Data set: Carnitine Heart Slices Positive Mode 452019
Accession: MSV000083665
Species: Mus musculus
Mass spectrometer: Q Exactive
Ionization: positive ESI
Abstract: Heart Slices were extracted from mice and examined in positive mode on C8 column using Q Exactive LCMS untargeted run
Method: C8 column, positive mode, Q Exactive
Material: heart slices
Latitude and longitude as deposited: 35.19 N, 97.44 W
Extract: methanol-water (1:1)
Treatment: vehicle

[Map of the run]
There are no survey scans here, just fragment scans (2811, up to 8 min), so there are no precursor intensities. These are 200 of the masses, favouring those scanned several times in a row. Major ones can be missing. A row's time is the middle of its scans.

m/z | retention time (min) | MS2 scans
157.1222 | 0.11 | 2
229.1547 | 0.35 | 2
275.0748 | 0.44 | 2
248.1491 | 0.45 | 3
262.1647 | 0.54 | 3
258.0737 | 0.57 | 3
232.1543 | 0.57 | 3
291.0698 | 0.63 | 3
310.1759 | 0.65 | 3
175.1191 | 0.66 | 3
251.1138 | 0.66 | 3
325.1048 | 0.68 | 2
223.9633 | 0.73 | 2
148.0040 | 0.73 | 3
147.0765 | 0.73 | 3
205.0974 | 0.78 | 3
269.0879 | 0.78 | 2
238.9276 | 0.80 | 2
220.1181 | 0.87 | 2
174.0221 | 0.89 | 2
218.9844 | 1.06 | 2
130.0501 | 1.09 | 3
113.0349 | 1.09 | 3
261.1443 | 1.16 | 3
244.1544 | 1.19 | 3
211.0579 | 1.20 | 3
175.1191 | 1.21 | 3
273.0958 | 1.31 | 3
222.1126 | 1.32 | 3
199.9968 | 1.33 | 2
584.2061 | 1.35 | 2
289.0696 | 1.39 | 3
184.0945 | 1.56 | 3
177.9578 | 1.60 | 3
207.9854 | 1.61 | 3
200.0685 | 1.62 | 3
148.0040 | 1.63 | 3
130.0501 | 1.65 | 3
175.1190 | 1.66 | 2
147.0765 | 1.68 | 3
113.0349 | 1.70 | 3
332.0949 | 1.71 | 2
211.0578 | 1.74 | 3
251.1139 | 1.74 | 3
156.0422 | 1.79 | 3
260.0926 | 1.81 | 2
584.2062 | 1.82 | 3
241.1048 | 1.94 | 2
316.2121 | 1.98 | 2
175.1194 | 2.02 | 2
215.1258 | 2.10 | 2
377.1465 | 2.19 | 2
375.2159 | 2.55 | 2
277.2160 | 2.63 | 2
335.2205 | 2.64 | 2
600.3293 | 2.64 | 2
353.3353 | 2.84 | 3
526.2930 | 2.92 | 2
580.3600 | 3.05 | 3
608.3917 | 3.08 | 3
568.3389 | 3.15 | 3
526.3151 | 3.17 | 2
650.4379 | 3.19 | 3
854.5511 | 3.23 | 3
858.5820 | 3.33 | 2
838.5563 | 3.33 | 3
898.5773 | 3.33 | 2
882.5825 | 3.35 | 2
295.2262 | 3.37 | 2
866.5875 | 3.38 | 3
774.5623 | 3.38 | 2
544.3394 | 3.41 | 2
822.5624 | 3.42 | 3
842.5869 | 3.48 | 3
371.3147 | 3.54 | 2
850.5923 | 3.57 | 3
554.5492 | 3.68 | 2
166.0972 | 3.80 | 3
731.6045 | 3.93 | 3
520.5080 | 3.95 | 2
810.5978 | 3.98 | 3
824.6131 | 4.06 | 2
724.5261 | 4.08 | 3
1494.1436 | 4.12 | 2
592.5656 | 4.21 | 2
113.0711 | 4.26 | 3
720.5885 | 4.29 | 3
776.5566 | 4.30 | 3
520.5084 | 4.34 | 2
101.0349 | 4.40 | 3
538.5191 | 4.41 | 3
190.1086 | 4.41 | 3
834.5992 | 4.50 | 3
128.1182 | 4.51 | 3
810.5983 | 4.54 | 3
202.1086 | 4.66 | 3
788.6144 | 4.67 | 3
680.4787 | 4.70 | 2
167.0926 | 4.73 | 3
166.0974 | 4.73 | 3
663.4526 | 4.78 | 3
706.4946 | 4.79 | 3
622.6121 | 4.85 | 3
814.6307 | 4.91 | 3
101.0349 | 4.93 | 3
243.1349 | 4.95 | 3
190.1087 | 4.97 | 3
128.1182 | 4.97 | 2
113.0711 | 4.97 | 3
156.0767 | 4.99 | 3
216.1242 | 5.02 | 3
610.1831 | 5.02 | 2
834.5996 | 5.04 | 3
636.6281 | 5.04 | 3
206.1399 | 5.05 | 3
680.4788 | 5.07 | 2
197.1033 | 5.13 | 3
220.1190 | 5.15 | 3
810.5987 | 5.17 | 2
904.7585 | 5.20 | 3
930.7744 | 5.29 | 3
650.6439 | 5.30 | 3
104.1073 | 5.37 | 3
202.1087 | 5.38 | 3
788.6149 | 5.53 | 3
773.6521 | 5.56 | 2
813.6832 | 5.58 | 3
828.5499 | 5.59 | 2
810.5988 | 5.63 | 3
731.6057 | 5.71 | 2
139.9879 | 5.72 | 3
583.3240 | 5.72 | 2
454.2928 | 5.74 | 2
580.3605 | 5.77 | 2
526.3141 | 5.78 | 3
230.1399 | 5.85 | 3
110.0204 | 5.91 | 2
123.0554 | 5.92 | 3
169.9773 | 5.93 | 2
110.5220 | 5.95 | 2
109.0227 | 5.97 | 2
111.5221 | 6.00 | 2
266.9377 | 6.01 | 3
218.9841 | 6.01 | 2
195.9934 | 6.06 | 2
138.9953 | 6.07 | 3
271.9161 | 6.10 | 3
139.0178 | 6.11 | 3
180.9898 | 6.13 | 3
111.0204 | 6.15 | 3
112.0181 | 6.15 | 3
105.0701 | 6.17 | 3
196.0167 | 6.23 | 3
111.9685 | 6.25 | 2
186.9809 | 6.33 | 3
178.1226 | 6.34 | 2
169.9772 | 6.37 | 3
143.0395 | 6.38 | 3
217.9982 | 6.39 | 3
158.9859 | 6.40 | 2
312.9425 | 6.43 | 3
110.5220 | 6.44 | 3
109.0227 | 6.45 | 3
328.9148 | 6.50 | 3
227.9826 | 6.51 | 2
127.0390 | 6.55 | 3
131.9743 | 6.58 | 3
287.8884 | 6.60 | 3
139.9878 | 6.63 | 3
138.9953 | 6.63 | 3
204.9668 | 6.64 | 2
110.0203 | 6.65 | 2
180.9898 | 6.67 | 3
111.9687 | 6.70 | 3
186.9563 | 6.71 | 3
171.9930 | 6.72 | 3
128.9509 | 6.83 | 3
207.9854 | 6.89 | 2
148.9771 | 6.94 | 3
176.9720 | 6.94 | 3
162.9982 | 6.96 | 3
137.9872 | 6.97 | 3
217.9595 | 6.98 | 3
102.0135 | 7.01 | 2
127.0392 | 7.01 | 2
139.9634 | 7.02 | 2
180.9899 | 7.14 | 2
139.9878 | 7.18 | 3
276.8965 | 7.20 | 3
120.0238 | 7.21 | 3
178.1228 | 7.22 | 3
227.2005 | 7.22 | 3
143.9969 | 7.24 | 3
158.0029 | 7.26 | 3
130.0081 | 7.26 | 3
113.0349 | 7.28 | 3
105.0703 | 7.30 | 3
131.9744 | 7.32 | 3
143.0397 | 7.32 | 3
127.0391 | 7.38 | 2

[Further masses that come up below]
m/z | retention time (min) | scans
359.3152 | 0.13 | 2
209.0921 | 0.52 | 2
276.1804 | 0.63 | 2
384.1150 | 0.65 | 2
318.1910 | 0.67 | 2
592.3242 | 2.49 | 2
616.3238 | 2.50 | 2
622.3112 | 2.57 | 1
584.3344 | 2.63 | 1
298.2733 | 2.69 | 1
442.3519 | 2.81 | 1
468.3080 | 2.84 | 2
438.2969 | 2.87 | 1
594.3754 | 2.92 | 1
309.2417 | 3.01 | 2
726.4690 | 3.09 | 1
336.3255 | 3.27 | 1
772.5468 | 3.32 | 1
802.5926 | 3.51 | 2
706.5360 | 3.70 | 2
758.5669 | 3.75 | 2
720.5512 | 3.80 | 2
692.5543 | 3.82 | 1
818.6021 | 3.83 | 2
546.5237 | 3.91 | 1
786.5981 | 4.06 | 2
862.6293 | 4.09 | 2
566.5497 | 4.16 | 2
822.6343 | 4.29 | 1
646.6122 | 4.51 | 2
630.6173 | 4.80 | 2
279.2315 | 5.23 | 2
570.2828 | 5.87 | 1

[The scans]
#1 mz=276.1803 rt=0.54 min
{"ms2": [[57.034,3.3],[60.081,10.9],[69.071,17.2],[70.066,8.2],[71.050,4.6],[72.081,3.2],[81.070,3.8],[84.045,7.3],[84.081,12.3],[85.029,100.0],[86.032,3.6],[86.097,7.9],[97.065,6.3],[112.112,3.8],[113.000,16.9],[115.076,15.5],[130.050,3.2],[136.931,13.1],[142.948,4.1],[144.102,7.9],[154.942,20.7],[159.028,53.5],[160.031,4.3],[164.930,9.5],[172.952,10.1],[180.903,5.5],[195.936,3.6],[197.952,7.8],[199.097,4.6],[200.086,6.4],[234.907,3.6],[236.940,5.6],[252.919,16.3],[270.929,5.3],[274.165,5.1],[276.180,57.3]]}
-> Lipid: CAR 6:0;O (C13H25NO5, [M+H]+).
Peak formulas, by exact mass:
- 276.180 = C13H26NO5+ precursor
- 199.097 = C10H15O4+
- 144.102 = C7H14NO2+ (loss of C6H12O3)
- 115.076 = C6H11O2+ (loss of C7H15NO3)
- 97.065 = C6H9O+ (loss of C7H17NO4)
- 86.097 = C5H12N+ (loss of C8H14O5)
- 85.029 = C4H5O2+ (loss of C9H21NO3)
- 84.081 = C5H10N+ (loss of C8H16O5)
- 84.045 = C4H6NO+ (loss of C9H20O4)
- 71.050 = C4H7O+
- 70.066 = C4H8N+
- 69.071 = C5H9+
- 60.081 = C3H10N+

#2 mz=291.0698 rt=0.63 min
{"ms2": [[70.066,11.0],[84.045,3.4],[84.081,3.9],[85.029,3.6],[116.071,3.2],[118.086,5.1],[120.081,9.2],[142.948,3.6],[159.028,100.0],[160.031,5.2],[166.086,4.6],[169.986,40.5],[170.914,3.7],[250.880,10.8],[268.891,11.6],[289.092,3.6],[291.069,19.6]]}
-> Likely Inosine, O=c1nc[nH]c2c1ncn2C1OC(CO)C(O)C1O (C10H12N4O5, [M+Na]+).
Peak formulas, by exact mass:
- 291.069 = C10H12N4NaO5+ precursor
- 166.086 = C9H12NO2+ (loss of CN3NaO3)
- 159.028 = C5H4N4NaO+ (loss of C5H8O4)
- 120.081 = C8H10N+ (loss of C2H2N3NaO5)
- 70.066 = C4H8N+
Possible structures for C10H12N4O5 [M+Na]+ (probability):
- Inosine, O=c1nc[nH]c2c1ncn2C1OC(CO)C(O)C1O 79%
- none of these 21%

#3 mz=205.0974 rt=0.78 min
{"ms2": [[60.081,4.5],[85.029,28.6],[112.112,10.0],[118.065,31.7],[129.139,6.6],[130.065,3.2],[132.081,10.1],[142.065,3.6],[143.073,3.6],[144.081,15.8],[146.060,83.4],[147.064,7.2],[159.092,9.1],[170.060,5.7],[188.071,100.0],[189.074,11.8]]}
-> Neutral formula C11H12N2O2 ([M+H]+); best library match Tryptophan, SMILES NC(Cc1c[nH]c2ccccc12)C(=O)O. The isomer O=C(O)CNCc1c[nH]c2ccccc12 fits about as well. Class: Indoles and derivatives.
Peak formulas, by exact mass:
- 188.071 = C11H10NO2+ (loss of NH3)
- 170.060 = C11H8NO+ (loss of H2O + NH3)
- 159.092 = C10H11N2+ (loss of CH2O2)
- 146.060 = C9H8NO+ (loss of C2H5NO)
- 144.081 = C10H10N+ (loss of CH3NO2)
- 142.065 = C10H8N+ (loss of CH5NO2)
- 132.081 = C9H10N+ (loss of C2H3NO2)
- 130.065 = C9H8N+ (loss of C2H5NO2)
- 118.065 = C8H8N+ (loss of C3H5NO2)

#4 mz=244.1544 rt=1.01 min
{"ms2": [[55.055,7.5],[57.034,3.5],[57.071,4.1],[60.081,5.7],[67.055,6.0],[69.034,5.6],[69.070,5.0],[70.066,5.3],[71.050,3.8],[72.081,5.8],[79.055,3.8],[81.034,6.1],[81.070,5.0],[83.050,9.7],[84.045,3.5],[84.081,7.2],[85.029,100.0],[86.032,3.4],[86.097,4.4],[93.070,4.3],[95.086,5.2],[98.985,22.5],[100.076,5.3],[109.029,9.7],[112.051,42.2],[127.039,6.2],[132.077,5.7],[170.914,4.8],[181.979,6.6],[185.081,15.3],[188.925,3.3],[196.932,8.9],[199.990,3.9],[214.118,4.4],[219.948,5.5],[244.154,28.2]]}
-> acylcarnitine; CAR 5:1; C12H21NO4; [M+H]+.
Peak formulas, by exact mass:
- 244.154 = C12H22NO4+ precursor
- 185.081 = C9H13O4+ (loss of C3H9N)
- 127.039 = C6H7O3+ (loss of C6H15NO)
- 109.029 = C6H5O2+
- 100.076 = C5H10NO+ (loss of C7H12O3)
- 95.086 = C7H11+ (loss of C5H11NO4)
- 93.070 = C7H9+ (loss of C5H13NO4)
- 86.097 = C5H12N+ (loss of C7H10O4)
- 85.029 = C4H5O2+ (loss of C8H17NO2)
- 84.081 = C5H10N+ (loss of C7H12O4)
- 83.050 = C5H7O+ (loss of C7H15NO3)
- 81.070 = C6H9+ (loss of C6H13NO4)
- 81.034 = C5H5O+ (loss of C7H17NO3)
- 72.081 = C4H10N+ (loss of C8H12O4)
- 70.066 = C4H8N+ (loss of C8H14O4)
- 69.070 = C5H9+ (loss of C7H13NO4)
- 69.034 = C4H5O+ (loss of C8H17NO3)
- 67.055 = C5H7+ (loss of C7H15NO4)
- 60.081 = C3H10N+ (loss of C9H12O4)
- 57.071 = C4H9+ (loss of C8H13NO4)
- 55.055 = C4H7+ (loss of C8H15NO4)

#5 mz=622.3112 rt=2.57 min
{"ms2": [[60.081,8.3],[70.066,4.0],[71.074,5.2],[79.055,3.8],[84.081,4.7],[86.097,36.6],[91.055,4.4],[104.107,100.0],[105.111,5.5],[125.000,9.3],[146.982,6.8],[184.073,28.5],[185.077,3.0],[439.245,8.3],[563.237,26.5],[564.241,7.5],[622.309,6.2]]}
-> Tentatively the lipid PC 22:5;O (C30H50NO9P, [M+Na]+).
Peak formulas, by exact mass:
- 622.309 = C30H50NNaO9P+ precursor
- 563.237 = C27H41NaO9P+ (loss of C3H9N)
- 146.982 = C2H5NaO4P+
- 104.107 = C5H14NO+
- 91.055 = C7H7+
- 86.097 = C5H12N+
- 84.081 = C5H10N+
- 70.066 = C4H8N+
- 60.081 = C3H10N+

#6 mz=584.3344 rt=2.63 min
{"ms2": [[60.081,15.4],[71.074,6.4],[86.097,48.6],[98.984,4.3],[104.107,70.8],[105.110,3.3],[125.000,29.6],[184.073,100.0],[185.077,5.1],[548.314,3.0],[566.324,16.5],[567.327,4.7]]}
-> Tentatively the lipid LPC 22:6;O (C30H50NO8P, [M+H]+).
Peak formulas, by exact mass:
- 566.324 = C30H49NO7P+ (loss of H2O)
- 125.000 = C2H6O4P+
- 104.107 = C5H14NO+
- 98.984 = H4O4P+
- 86.097 = C5H12N+
- 60.081 = C3H10N+

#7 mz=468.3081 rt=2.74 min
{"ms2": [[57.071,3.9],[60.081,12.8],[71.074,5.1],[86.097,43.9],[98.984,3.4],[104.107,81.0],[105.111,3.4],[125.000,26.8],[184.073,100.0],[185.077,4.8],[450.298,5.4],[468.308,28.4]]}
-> LPC 14:0, C22H46NO7P, [M+H]+; lysophosphatidylcholine by its class-specific fragments.
Peak formulas, by exact mass:
- 468.308 = C22H47NO7P+ precursor
- 450.298 = C22H45NO6P+ (loss of H2O)
- 125.000 = C2H6O4P+
- 104.107 = C5H14NO+
- 86.097 = C5H12N+
- 60.081 = C3H10N+

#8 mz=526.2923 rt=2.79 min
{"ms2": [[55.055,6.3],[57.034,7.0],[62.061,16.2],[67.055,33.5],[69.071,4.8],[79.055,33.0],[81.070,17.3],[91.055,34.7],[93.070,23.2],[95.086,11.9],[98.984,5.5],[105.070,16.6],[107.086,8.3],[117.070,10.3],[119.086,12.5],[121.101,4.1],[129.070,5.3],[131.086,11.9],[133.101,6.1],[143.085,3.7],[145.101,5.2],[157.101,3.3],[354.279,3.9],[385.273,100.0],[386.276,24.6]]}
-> LPE 22:6, C27H44NO7P, [M+H]+; lysophosphatidylethanolamine by its class-specific fragments.
Peak formulas, by exact mass:
- 145.101 = C11H13+
- 133.101 = C10H13+
- 131.086 = C10H11+
- 129.070 = C10H9+
- 121.101 = C9H13+
- 119.086 = C9H11+
- 117.070 = C9H9+
- 107.086 = C8H11+
- 105.070 = C8H9+
- 98.984 = H4O4P+
- 95.086 = C7H11+
- 93.070 = C7H9+
- 91.055 = C7H7+
- 81.070 = C6H9+
- 79.055 = C6H7+
- 69.071 = C5H9+
- 67.055 = C5H7+
- 62.061 = C2H8NO+
- 57.034 = C3H5O+
- 55.055 = C4H7+

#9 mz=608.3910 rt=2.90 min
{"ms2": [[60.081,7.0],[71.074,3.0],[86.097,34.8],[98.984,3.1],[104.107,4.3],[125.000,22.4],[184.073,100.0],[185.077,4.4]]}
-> Tentatively the lipid PC 22:1;O (C30H58NO9P, [M+H]+).
Peak formulas, by exact mass:
- 125.000 = C2H6O4P+
- 104.107 = C5H14NO+
- 86.097 = C5H12N+
- 60.081 = C3H10N+

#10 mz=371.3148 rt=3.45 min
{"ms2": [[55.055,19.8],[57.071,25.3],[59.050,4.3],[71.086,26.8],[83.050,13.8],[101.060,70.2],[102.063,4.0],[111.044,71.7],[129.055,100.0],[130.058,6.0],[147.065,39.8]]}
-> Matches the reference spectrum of Di(2-ethylhexyl) adipate. Formula C22H42O4, ion [M+H]+, structure CCCCC(CC)COC(=O)CCCCC(=O)OCC(CC)CCCC. (Lipids and lipid-like molecules / Fatty Acyls).
Peak formulas, by exact mass:
- 147.065 = C6H11O4+
- 129.055 = C6H9O3+
- 111.044 = C6H7O2+
- 101.060 = C5H9O2+
- 83.050 = C5H7O+
- 71.086 = C5H11+
- 57.071 = C4H9+
- 55.055 = C4H7+

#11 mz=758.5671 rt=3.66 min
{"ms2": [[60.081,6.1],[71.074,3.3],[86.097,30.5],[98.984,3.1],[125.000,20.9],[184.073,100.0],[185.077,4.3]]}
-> [M+H]+ of PC 34:2, C42H80NO8P (rule-based lipid annotation).
Peak formulas, by exact mass:
- 125.000 = C2H6O4P+
- 86.097 = C5H12N+
- 60.081 = C3H10N+

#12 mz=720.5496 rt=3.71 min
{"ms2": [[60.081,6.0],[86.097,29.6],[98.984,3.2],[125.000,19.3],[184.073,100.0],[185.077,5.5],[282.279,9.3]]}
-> PC 31:0, C39H78NO8P, [M+H]+; phosphatidylcholine by its class-specific fragments.
Peak formulas, by exact mass:
- 282.279 = C18H36NO+
- 125.000 = C2H6O4P+
- 86.097 = C5H12N+
- 60.081 = C3H10N+

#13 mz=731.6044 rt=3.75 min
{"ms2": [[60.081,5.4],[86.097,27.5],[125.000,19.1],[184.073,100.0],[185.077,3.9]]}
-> SM 36:1;O2, C41H83N2O6P, [M+H]+; sphingomyelin by its class-specific fragments.
Peak formulas, by exact mass:
- 125.000 = C2H6O4P+
- 86.097 = C5H12N+
- 60.081 = C3H10N+

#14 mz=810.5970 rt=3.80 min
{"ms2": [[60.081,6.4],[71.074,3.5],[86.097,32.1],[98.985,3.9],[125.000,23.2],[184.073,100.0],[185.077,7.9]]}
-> [M+H]+ of PC 38:4, C46H84NO8P (rule-based lipid annotation).
Peak formulas, by exact mass:
- 125.000 = C2H6O4P+
- 86.097 = C5H12N+
- 60.081 = C3H10N+

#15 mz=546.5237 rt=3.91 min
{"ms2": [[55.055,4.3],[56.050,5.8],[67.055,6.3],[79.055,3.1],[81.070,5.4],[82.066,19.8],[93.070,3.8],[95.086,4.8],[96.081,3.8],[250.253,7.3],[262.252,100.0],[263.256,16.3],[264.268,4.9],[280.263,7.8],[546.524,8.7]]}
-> Tentatively the lipid Cer 36:2;O2 (C36H69NO3, [M+H-H2O]+).
Peak formulas, by exact mass:
- 546.524 = C36H68NO2+ precursor
- 280.263 = C18H34NO+
- 262.252 = C18H32N+
- 250.253 = C17H32N+
- 95.086 = C7H11+
- 82.066 = C5H8N+
- 81.070 = C6H9+
- 67.055 = C5H7+
- 56.050 = C3H6N+
- 55.055 = C4H7+

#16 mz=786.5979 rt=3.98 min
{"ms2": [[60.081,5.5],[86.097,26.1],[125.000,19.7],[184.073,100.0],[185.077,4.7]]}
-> [M+H]+ of PC 36:2, C44H84NO8P (rule-based lipid annotation).
Peak formulas, by exact mass:
- 125.000 = C2H6O4P+
- 86.097 = C5H12N+
- 60.081 = C3H10N+

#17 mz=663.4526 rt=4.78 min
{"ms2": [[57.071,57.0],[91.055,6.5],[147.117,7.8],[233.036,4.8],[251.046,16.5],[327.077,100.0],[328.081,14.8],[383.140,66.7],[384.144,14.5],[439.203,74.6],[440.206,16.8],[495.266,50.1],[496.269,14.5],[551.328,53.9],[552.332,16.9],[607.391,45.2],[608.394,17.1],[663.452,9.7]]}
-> Level 3: C42H63O4P | [M+H]+ | Tris(2,4-di-tert-butylphenyl)phosphate or isomer | CC(C)(C)c1ccc(OP(=O)(Oc2ccc(C(C)(C)C)cc2C(C)(C)C)Oc2ccc(C(C)(C)C)cc2C(C)(C)C)c(C(C)(C)C)c1. (Organic acids and derivatives > Organic phosphoric acids and derivatives).
Peak formulas, by exact mass:
- 663.452 = C42H64O4P+ precursor
- 607.391 = C38H56O4P+ (loss of C4H8)
- 551.328 = C34H48O4P+ (loss of C8H16)
- 495.266 = C30H40O4P+ (loss of C12H24)
- 439.203 = C26H32O4P+
- 383.140 = C22H24O4P+
- 327.077 = C18H16O4P+

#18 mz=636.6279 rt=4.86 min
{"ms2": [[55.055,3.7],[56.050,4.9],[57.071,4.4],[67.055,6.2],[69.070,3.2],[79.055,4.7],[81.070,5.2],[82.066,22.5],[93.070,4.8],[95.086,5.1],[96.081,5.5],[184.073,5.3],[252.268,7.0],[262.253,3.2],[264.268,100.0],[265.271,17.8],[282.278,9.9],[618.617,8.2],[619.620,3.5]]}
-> [M+H]+ of Cer 18:1;O2/23:0, C41H81NO3 (rule-based lipid annotation).
Peak formulas, by exact mass:
- 618.617 = C41H80NO2+ (loss of H2O)
- 264.268 = C18H34N+
- 252.268 = C17H34N+
- 96.081 = C6H10N+
- 95.086 = C7H11+
- 93.070 = C7H9+
- 82.066 = C5H8N+
- 81.070 = C6H9+
- 79.055 = C6H7+
- 67.055 = C5H7+
- 57.071 = C4H9+
- 56.050 = C3H6N+

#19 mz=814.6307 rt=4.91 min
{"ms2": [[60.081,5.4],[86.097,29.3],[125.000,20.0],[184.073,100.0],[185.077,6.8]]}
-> PC 38:2, C46H88NO8P, [M+H]+; phosphatidylcholine by its class-specific fragments.
Peak formulas, by exact mass:
- 125.000 = C2H6O4P+
- 86.097 = C5H12N+
- 60.081 = C3H10N+

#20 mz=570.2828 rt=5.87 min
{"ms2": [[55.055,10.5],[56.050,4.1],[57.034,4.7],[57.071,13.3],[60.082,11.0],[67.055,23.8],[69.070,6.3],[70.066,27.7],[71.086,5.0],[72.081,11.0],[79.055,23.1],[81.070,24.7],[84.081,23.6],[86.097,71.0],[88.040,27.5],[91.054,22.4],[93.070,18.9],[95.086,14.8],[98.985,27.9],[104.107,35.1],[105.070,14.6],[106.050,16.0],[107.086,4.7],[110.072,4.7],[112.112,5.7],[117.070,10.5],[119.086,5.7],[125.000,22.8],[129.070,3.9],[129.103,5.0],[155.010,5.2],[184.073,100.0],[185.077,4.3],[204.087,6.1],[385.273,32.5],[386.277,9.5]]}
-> Tentatively the lipid LPS 22:6 (C28H44NO9P, [M+H]+). A better scan would help confirm this.
Peak formulas, by exact mass:
- 204.087 = C8H14NO5+
- 155.010 = C3H8O5P+
- 125.000 = C2H6O4P+
- 119.086 = C9H11+
- 117.070 = C9H9+
- 112.112 = C7H14N+
- 107.086 = C8H11+
- 106.050 = C3H8NO3+
- 105.070 = C8H9+
- 104.107 = C5H14NO+
- 98.985 = H4O4P+
- 95.086 = C7H11+
- 93.070 = C7H9+
- 91.054 = C7H7+
- 88.040 = C3H6NO2+
- 86.097 = C5H12N+
- 84.081 = C5H10N+
- 81.070 = C6H9+
- 79.055 = C6H7+
- 72.081 = C4H10N+
- 71.086 = C5H11+
- 70.066 = C4H8N+
- 69.070 = C5H9+
- 67.055 = C5H7+
- 60.082 = C3H10N+
- 57.071 = C4H9+
- 57.034 = C3H5O+
- 56.050 = C3H6N+
- 55.055 = C4H7+

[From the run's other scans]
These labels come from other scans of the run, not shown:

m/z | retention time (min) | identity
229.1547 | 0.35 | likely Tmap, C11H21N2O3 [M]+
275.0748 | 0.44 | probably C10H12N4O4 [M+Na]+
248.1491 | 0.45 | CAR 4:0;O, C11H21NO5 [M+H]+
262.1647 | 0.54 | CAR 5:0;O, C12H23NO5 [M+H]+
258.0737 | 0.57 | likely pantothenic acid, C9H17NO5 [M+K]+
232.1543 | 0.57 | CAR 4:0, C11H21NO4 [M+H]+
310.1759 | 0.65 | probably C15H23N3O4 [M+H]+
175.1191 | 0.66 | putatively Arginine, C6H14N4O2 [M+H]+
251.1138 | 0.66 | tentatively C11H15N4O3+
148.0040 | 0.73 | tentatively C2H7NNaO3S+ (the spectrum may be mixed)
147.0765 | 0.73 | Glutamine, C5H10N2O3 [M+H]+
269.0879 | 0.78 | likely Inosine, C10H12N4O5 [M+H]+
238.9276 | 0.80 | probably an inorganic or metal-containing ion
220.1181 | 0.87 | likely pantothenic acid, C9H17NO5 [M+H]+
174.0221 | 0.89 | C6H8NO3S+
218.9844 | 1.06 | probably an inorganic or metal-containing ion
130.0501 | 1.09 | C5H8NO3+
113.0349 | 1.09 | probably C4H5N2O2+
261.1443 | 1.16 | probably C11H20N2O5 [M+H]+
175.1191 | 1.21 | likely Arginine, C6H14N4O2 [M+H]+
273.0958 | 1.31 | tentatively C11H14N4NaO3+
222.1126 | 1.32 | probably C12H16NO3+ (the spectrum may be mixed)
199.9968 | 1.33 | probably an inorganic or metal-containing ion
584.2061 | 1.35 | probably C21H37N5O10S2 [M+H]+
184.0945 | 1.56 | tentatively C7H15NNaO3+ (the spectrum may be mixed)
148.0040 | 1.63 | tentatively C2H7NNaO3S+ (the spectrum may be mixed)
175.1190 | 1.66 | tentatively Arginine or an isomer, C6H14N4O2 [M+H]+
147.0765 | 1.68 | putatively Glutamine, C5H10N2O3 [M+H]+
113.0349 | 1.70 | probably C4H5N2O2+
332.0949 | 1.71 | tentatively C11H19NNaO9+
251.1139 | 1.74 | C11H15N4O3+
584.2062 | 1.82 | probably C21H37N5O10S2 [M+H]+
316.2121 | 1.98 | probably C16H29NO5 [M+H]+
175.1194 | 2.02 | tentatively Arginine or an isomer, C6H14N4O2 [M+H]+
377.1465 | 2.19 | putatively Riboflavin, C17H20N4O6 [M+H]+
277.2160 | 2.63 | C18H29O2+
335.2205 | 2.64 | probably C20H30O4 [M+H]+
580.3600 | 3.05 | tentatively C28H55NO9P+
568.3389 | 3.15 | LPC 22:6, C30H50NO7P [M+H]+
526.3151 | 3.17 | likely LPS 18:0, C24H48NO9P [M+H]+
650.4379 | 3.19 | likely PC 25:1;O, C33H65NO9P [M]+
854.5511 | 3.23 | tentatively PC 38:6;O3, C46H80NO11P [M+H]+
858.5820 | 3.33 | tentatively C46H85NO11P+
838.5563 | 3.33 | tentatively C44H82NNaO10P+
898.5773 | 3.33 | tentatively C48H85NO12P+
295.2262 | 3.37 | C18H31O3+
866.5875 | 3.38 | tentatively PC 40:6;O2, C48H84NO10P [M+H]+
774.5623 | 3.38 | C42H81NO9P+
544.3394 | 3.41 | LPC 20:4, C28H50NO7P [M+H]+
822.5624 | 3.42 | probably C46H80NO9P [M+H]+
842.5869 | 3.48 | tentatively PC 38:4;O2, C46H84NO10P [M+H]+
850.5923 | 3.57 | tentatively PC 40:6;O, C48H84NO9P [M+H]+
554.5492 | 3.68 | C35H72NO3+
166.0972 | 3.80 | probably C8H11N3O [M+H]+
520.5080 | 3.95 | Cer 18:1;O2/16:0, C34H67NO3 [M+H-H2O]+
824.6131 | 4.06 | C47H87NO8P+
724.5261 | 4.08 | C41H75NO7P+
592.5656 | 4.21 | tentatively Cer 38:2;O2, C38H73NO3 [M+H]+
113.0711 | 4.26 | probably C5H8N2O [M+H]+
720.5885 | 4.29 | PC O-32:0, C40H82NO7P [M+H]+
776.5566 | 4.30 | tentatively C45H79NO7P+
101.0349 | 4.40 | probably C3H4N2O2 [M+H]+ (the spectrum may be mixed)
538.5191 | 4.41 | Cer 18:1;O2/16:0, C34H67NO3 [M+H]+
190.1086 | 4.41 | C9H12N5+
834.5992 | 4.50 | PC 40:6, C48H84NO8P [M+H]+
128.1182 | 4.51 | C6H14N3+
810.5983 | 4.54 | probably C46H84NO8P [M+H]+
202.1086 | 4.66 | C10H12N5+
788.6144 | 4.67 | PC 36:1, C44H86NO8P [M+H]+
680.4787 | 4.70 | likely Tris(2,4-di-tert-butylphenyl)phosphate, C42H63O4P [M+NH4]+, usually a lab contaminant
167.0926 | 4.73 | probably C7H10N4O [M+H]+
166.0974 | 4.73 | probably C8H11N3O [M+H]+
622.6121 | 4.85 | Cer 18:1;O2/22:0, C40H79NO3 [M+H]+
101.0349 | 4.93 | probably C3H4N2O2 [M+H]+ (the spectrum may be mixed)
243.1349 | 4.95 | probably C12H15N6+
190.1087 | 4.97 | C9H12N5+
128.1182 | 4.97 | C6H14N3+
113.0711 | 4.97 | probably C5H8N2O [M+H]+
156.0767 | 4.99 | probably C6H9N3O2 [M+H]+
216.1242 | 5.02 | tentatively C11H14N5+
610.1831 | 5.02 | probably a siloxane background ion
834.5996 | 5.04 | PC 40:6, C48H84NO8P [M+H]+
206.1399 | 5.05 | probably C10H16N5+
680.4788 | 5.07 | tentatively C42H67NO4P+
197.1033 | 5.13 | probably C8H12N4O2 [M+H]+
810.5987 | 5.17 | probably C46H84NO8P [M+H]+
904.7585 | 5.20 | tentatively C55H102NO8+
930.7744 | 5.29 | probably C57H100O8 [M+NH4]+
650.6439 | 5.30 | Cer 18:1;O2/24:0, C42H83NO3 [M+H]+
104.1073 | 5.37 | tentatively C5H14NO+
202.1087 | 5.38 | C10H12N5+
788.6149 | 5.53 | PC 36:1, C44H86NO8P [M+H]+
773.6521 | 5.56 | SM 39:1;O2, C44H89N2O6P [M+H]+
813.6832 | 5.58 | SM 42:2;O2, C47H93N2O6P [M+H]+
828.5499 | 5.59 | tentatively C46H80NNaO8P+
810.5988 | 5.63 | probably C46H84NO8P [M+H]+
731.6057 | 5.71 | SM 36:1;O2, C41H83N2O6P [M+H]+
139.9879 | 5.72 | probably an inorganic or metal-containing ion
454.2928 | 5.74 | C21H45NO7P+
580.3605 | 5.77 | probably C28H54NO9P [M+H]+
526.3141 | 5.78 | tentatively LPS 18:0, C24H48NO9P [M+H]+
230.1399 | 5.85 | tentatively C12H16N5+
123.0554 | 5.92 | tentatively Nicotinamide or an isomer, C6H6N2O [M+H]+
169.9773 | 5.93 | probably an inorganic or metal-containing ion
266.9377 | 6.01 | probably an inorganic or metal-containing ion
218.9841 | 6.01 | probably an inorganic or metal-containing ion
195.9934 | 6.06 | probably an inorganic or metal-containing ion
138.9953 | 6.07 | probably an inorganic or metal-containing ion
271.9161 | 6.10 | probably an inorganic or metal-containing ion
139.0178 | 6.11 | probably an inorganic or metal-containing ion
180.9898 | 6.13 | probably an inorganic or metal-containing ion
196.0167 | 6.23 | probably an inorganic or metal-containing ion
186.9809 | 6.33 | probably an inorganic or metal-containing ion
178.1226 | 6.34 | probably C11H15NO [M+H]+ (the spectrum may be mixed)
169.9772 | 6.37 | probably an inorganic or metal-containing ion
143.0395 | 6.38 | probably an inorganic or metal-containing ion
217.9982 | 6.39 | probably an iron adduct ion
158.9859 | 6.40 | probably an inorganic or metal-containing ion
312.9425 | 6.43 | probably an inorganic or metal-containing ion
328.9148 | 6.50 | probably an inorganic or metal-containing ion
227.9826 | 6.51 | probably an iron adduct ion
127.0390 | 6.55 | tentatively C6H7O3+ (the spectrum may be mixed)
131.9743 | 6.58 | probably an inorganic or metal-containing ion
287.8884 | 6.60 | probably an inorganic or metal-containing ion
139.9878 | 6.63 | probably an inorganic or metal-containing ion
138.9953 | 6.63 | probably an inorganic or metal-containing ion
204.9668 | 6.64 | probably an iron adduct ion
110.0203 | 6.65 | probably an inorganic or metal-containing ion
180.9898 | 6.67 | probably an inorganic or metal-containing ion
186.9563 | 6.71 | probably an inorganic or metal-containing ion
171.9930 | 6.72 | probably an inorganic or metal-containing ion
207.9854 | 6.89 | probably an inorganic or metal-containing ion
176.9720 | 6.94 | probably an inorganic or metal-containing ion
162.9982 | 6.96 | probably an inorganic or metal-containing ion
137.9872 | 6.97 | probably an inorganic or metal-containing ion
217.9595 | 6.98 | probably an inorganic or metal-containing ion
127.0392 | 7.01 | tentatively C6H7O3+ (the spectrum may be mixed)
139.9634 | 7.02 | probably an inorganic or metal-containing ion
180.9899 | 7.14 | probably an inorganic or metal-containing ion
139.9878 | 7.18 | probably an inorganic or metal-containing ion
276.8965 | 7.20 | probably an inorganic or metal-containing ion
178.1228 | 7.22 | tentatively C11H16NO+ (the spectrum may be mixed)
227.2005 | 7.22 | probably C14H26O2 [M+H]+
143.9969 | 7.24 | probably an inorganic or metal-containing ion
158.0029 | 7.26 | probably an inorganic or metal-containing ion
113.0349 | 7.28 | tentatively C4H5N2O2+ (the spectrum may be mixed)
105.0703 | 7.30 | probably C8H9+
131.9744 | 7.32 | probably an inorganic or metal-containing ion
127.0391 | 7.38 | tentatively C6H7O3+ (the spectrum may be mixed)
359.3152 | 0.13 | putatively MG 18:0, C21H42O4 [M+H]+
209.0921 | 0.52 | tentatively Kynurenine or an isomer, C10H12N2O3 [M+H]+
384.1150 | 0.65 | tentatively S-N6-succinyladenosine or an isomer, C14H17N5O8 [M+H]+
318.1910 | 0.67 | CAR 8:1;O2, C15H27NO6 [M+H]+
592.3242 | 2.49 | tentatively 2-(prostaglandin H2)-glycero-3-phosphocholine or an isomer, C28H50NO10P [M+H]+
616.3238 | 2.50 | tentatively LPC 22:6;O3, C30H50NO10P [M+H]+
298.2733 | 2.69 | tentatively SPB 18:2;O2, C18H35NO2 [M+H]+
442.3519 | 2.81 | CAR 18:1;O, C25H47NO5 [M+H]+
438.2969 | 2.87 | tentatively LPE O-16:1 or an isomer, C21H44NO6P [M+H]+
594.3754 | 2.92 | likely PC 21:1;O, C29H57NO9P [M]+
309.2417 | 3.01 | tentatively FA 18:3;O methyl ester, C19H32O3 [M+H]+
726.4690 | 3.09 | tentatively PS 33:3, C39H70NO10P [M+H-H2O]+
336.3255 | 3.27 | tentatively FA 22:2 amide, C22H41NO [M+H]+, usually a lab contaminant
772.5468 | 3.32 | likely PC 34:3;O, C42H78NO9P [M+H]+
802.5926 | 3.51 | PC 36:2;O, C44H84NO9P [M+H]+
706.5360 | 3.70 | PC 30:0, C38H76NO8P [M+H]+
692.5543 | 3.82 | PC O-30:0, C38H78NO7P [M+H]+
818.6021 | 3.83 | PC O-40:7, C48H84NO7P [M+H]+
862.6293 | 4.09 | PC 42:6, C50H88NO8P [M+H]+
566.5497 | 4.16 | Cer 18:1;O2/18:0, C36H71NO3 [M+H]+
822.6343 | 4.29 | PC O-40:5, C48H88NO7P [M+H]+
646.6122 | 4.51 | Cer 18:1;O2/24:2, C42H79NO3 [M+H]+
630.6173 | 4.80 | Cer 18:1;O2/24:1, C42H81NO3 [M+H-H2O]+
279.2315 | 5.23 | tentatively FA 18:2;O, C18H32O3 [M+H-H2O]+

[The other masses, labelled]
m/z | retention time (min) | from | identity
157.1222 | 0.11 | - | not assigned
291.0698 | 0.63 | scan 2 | likely Inosine, C10H12N4O5 [M+Na]+
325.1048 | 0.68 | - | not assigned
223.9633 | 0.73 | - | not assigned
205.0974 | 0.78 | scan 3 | putatively Tryptophan or an isomer, C11H12N2O2 [M+H]+
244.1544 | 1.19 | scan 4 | CAR 5:1, C12H21NO4 [M+H]+
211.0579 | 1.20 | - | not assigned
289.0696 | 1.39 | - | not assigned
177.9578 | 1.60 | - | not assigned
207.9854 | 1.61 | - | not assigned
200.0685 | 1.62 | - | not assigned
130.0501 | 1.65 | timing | probably [M+H-NH3]+ of the molecule that gives 147.0765 (putatively Glutamine)
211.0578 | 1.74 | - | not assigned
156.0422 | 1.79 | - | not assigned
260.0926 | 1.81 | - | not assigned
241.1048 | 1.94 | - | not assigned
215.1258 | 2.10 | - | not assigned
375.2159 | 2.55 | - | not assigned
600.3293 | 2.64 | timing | probably [M+H]+ of the molecule that gives 622.3112 (tentatively PC 22:5;O)
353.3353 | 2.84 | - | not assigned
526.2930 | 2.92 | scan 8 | LPE 22:6, C27H44NO7P [M+H]+
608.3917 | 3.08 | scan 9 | tentatively PC 22:1;O, C30H58NO9P [M+H]+
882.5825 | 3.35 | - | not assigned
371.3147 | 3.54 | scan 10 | putatively Di(2-ethylhexyl) adipate, C22H42O4 [M+H]+, usually a lab contaminant
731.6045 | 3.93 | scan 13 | SM 36:1;O2, C41H83N2O6P [M+H]+
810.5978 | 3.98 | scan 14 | PC 38:4, C46H84NO8P [M+H]+
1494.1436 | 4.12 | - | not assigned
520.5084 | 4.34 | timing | probably [M+H-H2O]+ of the molecule that gives 538.5191 (Cer 18:1;O2/16:0)
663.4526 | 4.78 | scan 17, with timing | probably [M+H]+ of the molecule that gives 680.4787 (likely Tris(2,4-di-tert-butylphenyl)phosphate), usually a lab contaminant
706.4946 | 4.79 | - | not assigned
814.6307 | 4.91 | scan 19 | PC 38:2, C46H88NO8P [M+H]+
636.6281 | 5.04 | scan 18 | Cer 18:1;O2/23:0, C41H81NO3 [M+H]+
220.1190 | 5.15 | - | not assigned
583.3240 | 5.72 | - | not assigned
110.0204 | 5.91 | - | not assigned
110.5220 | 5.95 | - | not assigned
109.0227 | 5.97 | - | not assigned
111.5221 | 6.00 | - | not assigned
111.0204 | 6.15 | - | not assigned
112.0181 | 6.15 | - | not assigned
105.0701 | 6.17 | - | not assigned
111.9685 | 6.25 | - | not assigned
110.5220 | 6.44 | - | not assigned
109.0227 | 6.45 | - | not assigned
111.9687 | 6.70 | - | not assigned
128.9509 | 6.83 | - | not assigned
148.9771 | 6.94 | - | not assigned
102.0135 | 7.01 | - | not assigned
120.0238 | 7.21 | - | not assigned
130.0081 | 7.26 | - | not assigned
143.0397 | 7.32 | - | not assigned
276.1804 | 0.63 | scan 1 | CAR 6:0;O, C13H25NO5 [M+H]+
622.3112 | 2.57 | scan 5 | tentatively PC 22:5;O, C30H50NO9P [M+Na]+
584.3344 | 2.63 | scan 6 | tentatively LPC 22:6;O, C30H50NO8P [M+H]+
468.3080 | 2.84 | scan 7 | LPC 14:0, C22H46NO7P [M+H]+
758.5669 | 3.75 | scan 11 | PC 34:2, C42H80NO8P [M+H]+
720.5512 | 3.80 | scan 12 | PC 31:0, C39H78NO8P [M+H]+
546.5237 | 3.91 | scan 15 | tentatively Cer 36:2;O2, C36H69NO3 [M+H-H2O]+
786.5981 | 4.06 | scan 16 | PC 36:2, C44H84NO8P [M+H]+
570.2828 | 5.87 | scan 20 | tentatively LPS 22:6, C28H44NO9P [M+H]+

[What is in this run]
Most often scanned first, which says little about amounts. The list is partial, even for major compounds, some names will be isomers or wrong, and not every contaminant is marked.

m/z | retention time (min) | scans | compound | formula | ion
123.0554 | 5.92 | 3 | tentatively Nicotinamide or an isomer | C6H6N2O | [M+H]+
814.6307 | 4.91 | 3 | PC 38:2 | C46H88NO8P | [M+H]+
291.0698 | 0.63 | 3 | likely Inosine | C10H12N4O5 | [M+Na]+
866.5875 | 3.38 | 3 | tentatively PC 40:6;O2 | C48H84NO10P | [M+H]+
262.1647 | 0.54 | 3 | CAR 5:0;O | C12H23NO5 | [M+H]+
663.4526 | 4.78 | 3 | likely Tris(2,4-di-tert-butylphenyl)phosphate, usually a lab contaminant | C42H63O4P | probably [M+H]+
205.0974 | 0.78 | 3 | putatively Tryptophan or an isomer | C11H12N2O2 | [M+H]+
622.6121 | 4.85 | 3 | Cer 18:1;O2/22:0 | C40H79NO3 | [M+H]+
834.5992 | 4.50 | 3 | PC 40:6 | C48H84NO8P | [M+H]+
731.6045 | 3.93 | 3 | SM 36:1;O2 | C41H83N2O6P | [M+H]+
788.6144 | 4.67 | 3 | PC 36:1 | C44H86NO8P | [M+H]+
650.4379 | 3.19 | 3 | likely PC 25:1;O | C33H65NO9P | [M]+
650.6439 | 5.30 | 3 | Cer 18:1;O2/24:0 | C42H83NO3 | [M+H]+
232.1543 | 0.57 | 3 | CAR 4:0 | C11H21NO4 | [M+H]+
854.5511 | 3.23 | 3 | tentatively PC 38:6;O3 | C46H80NO11P | [M+H]+
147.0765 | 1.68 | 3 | putatively Glutamine | C5H10N2O3 | [M+H]+
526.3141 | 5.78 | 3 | tentatively LPS 18:0 | C24H48NO9P | [M+H]+
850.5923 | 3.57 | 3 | tentatively PC 40:6;O | C48H84NO9P | [M+H]+
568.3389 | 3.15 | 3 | LPC 22:6 | C30H50NO7P | [M+H]+
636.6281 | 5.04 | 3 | Cer 18:1;O2/23:0 | C41H81NO3 | [M+H]+
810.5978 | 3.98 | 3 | PC 38:4 | C46H84NO8P | [M+H]+
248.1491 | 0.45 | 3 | CAR 4:0;O | C11H21NO5 | [M+H]+
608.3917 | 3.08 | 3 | tentatively PC 22:1;O | C30H58NO9P | [M+H]+
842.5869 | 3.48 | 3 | tentatively PC 38:4;O2 | C46H84NO10P | [M+H]+
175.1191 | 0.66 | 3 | putatively Arginine | C6H14N4O2 | [M+H]+
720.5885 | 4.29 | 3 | PC O-32:0 | C40H82NO7P | [M+H]+
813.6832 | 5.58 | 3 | SM 42:2;O2 | C47H93N2O6P | [M+H]+
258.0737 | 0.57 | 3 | likely pantothenic acid | C9H17NO5 | [M+K]+
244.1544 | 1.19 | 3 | CAR 5:1 | C12H21NO4 | [M+H]+
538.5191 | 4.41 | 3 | Cer 18:1;O2/16:0 | C34H67NO3 | [M+H]+
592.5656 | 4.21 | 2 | tentatively Cer 38:2;O2 | C38H73NO3 | [M+H]+
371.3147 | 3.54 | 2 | putatively Di(2-ethylhexyl) adipate, usually a lab contaminant | C22H42O4 | [M+H]+
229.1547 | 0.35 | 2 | likely Tmap | C11H21N2O3 | [M]+
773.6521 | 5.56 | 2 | SM 39:1;O2 | C44H89N2O6P | [M+H]+
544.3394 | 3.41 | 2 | LPC 20:4 | C28H50NO7P | [M+H]+
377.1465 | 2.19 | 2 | putatively Riboflavin | C17H20N4O6 | [M+H]+
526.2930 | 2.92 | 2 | LPE 22:6 | C27H44NO7P | [M+H]+
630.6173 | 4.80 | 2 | Cer 18:1;O2/24:1 | C42H81NO3 | [M+H-H2O]+
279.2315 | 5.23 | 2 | tentatively FA 18:2;O | C18H32O3 | [M+H-H2O]+
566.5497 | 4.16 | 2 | Cer 18:1;O2/18:0 | C36H71NO3 | [M+H]+
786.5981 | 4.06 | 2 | PC 36:2 | C44H84NO8P | [M+H]+
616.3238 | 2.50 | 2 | tentatively LPC 22:6;O3 | C30H50NO10P | [M+H]+
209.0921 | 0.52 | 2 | tentatively Kynurenine or an isomer | C10H12N2O3 | [M+H]+
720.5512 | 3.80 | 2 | PC 31:0 | C39H78NO8P | [M+H]+
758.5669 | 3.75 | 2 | PC 34:2 | C42H80NO8P | [M+H]+
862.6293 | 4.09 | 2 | PC 42:6 | C50H88NO8P | [M+H]+
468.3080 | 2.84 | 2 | LPC 14:0 | C22H46NO7P | [M+H]+
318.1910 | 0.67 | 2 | CAR 8:1;O2 | C15H27NO6 | [M+H]+
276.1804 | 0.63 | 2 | CAR 6:0;O | C13H25NO5 | [M+H]+
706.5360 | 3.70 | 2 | PC 30:0 | C38H76NO8P | [M+H]+
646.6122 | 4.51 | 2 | Cer 18:1;O2/24:2 | C42H79NO3 | [M+H]+
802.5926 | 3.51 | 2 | PC 36:2;O | C44H84NO9P | [M+H]+
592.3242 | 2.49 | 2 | tentatively 2-(prostaglandin H2)-glycero-3-phosphocholine or an isomer | C28H50NO10P | [M+H]+
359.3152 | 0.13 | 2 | putatively MG 18:0 | C21H42O4 | [M+H]+
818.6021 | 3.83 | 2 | PC O-40:7 | C48H84NO7P | [M+H]+
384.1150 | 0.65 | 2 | tentatively S-N6-succinyladenosine or an isomer | C14H17N5O8 | [M+H]+
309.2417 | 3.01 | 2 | tentatively FA 18:3;O methyl ester | C19H32O3 | [M+H]+
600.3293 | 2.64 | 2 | tentatively PC 22:5;O | C30H50NO9P | probably [M+H]+
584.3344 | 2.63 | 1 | tentatively LPC 22:6;O | C30H50NO8P | [M+H]+
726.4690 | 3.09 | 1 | tentatively PS 33:3 | C39H70NO10P | [M+H-H2O]+
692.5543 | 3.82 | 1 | PC O-30:0 | C38H78NO7P | [M+H]+
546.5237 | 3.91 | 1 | tentatively Cer 36:2;O2 | C36H69NO3 | [M+H-H2O]+
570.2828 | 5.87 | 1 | tentatively LPS 22:6 | C28H44NO9P | [M+H]+
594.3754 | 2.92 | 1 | likely PC 21:1;O | C29H57NO9P | [M]+
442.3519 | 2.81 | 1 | CAR 18:1;O | C25H47NO5 | [M+H]+
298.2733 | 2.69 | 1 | tentatively SPB 18:2;O2 | C18H35NO2 | [M+H]+
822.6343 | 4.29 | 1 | PC O-40:5 | C48H88NO7P | [M+H]+
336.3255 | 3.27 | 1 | tentatively FA 22:2 amide, usually a lab contaminant | C22H41NO | [M+H]+
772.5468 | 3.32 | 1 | likely PC 34:3;O | C42H78NO9P | [M+H]+
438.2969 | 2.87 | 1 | tentatively LPE O-16:1 or an isomer | C21H44NO6P | [M+H]+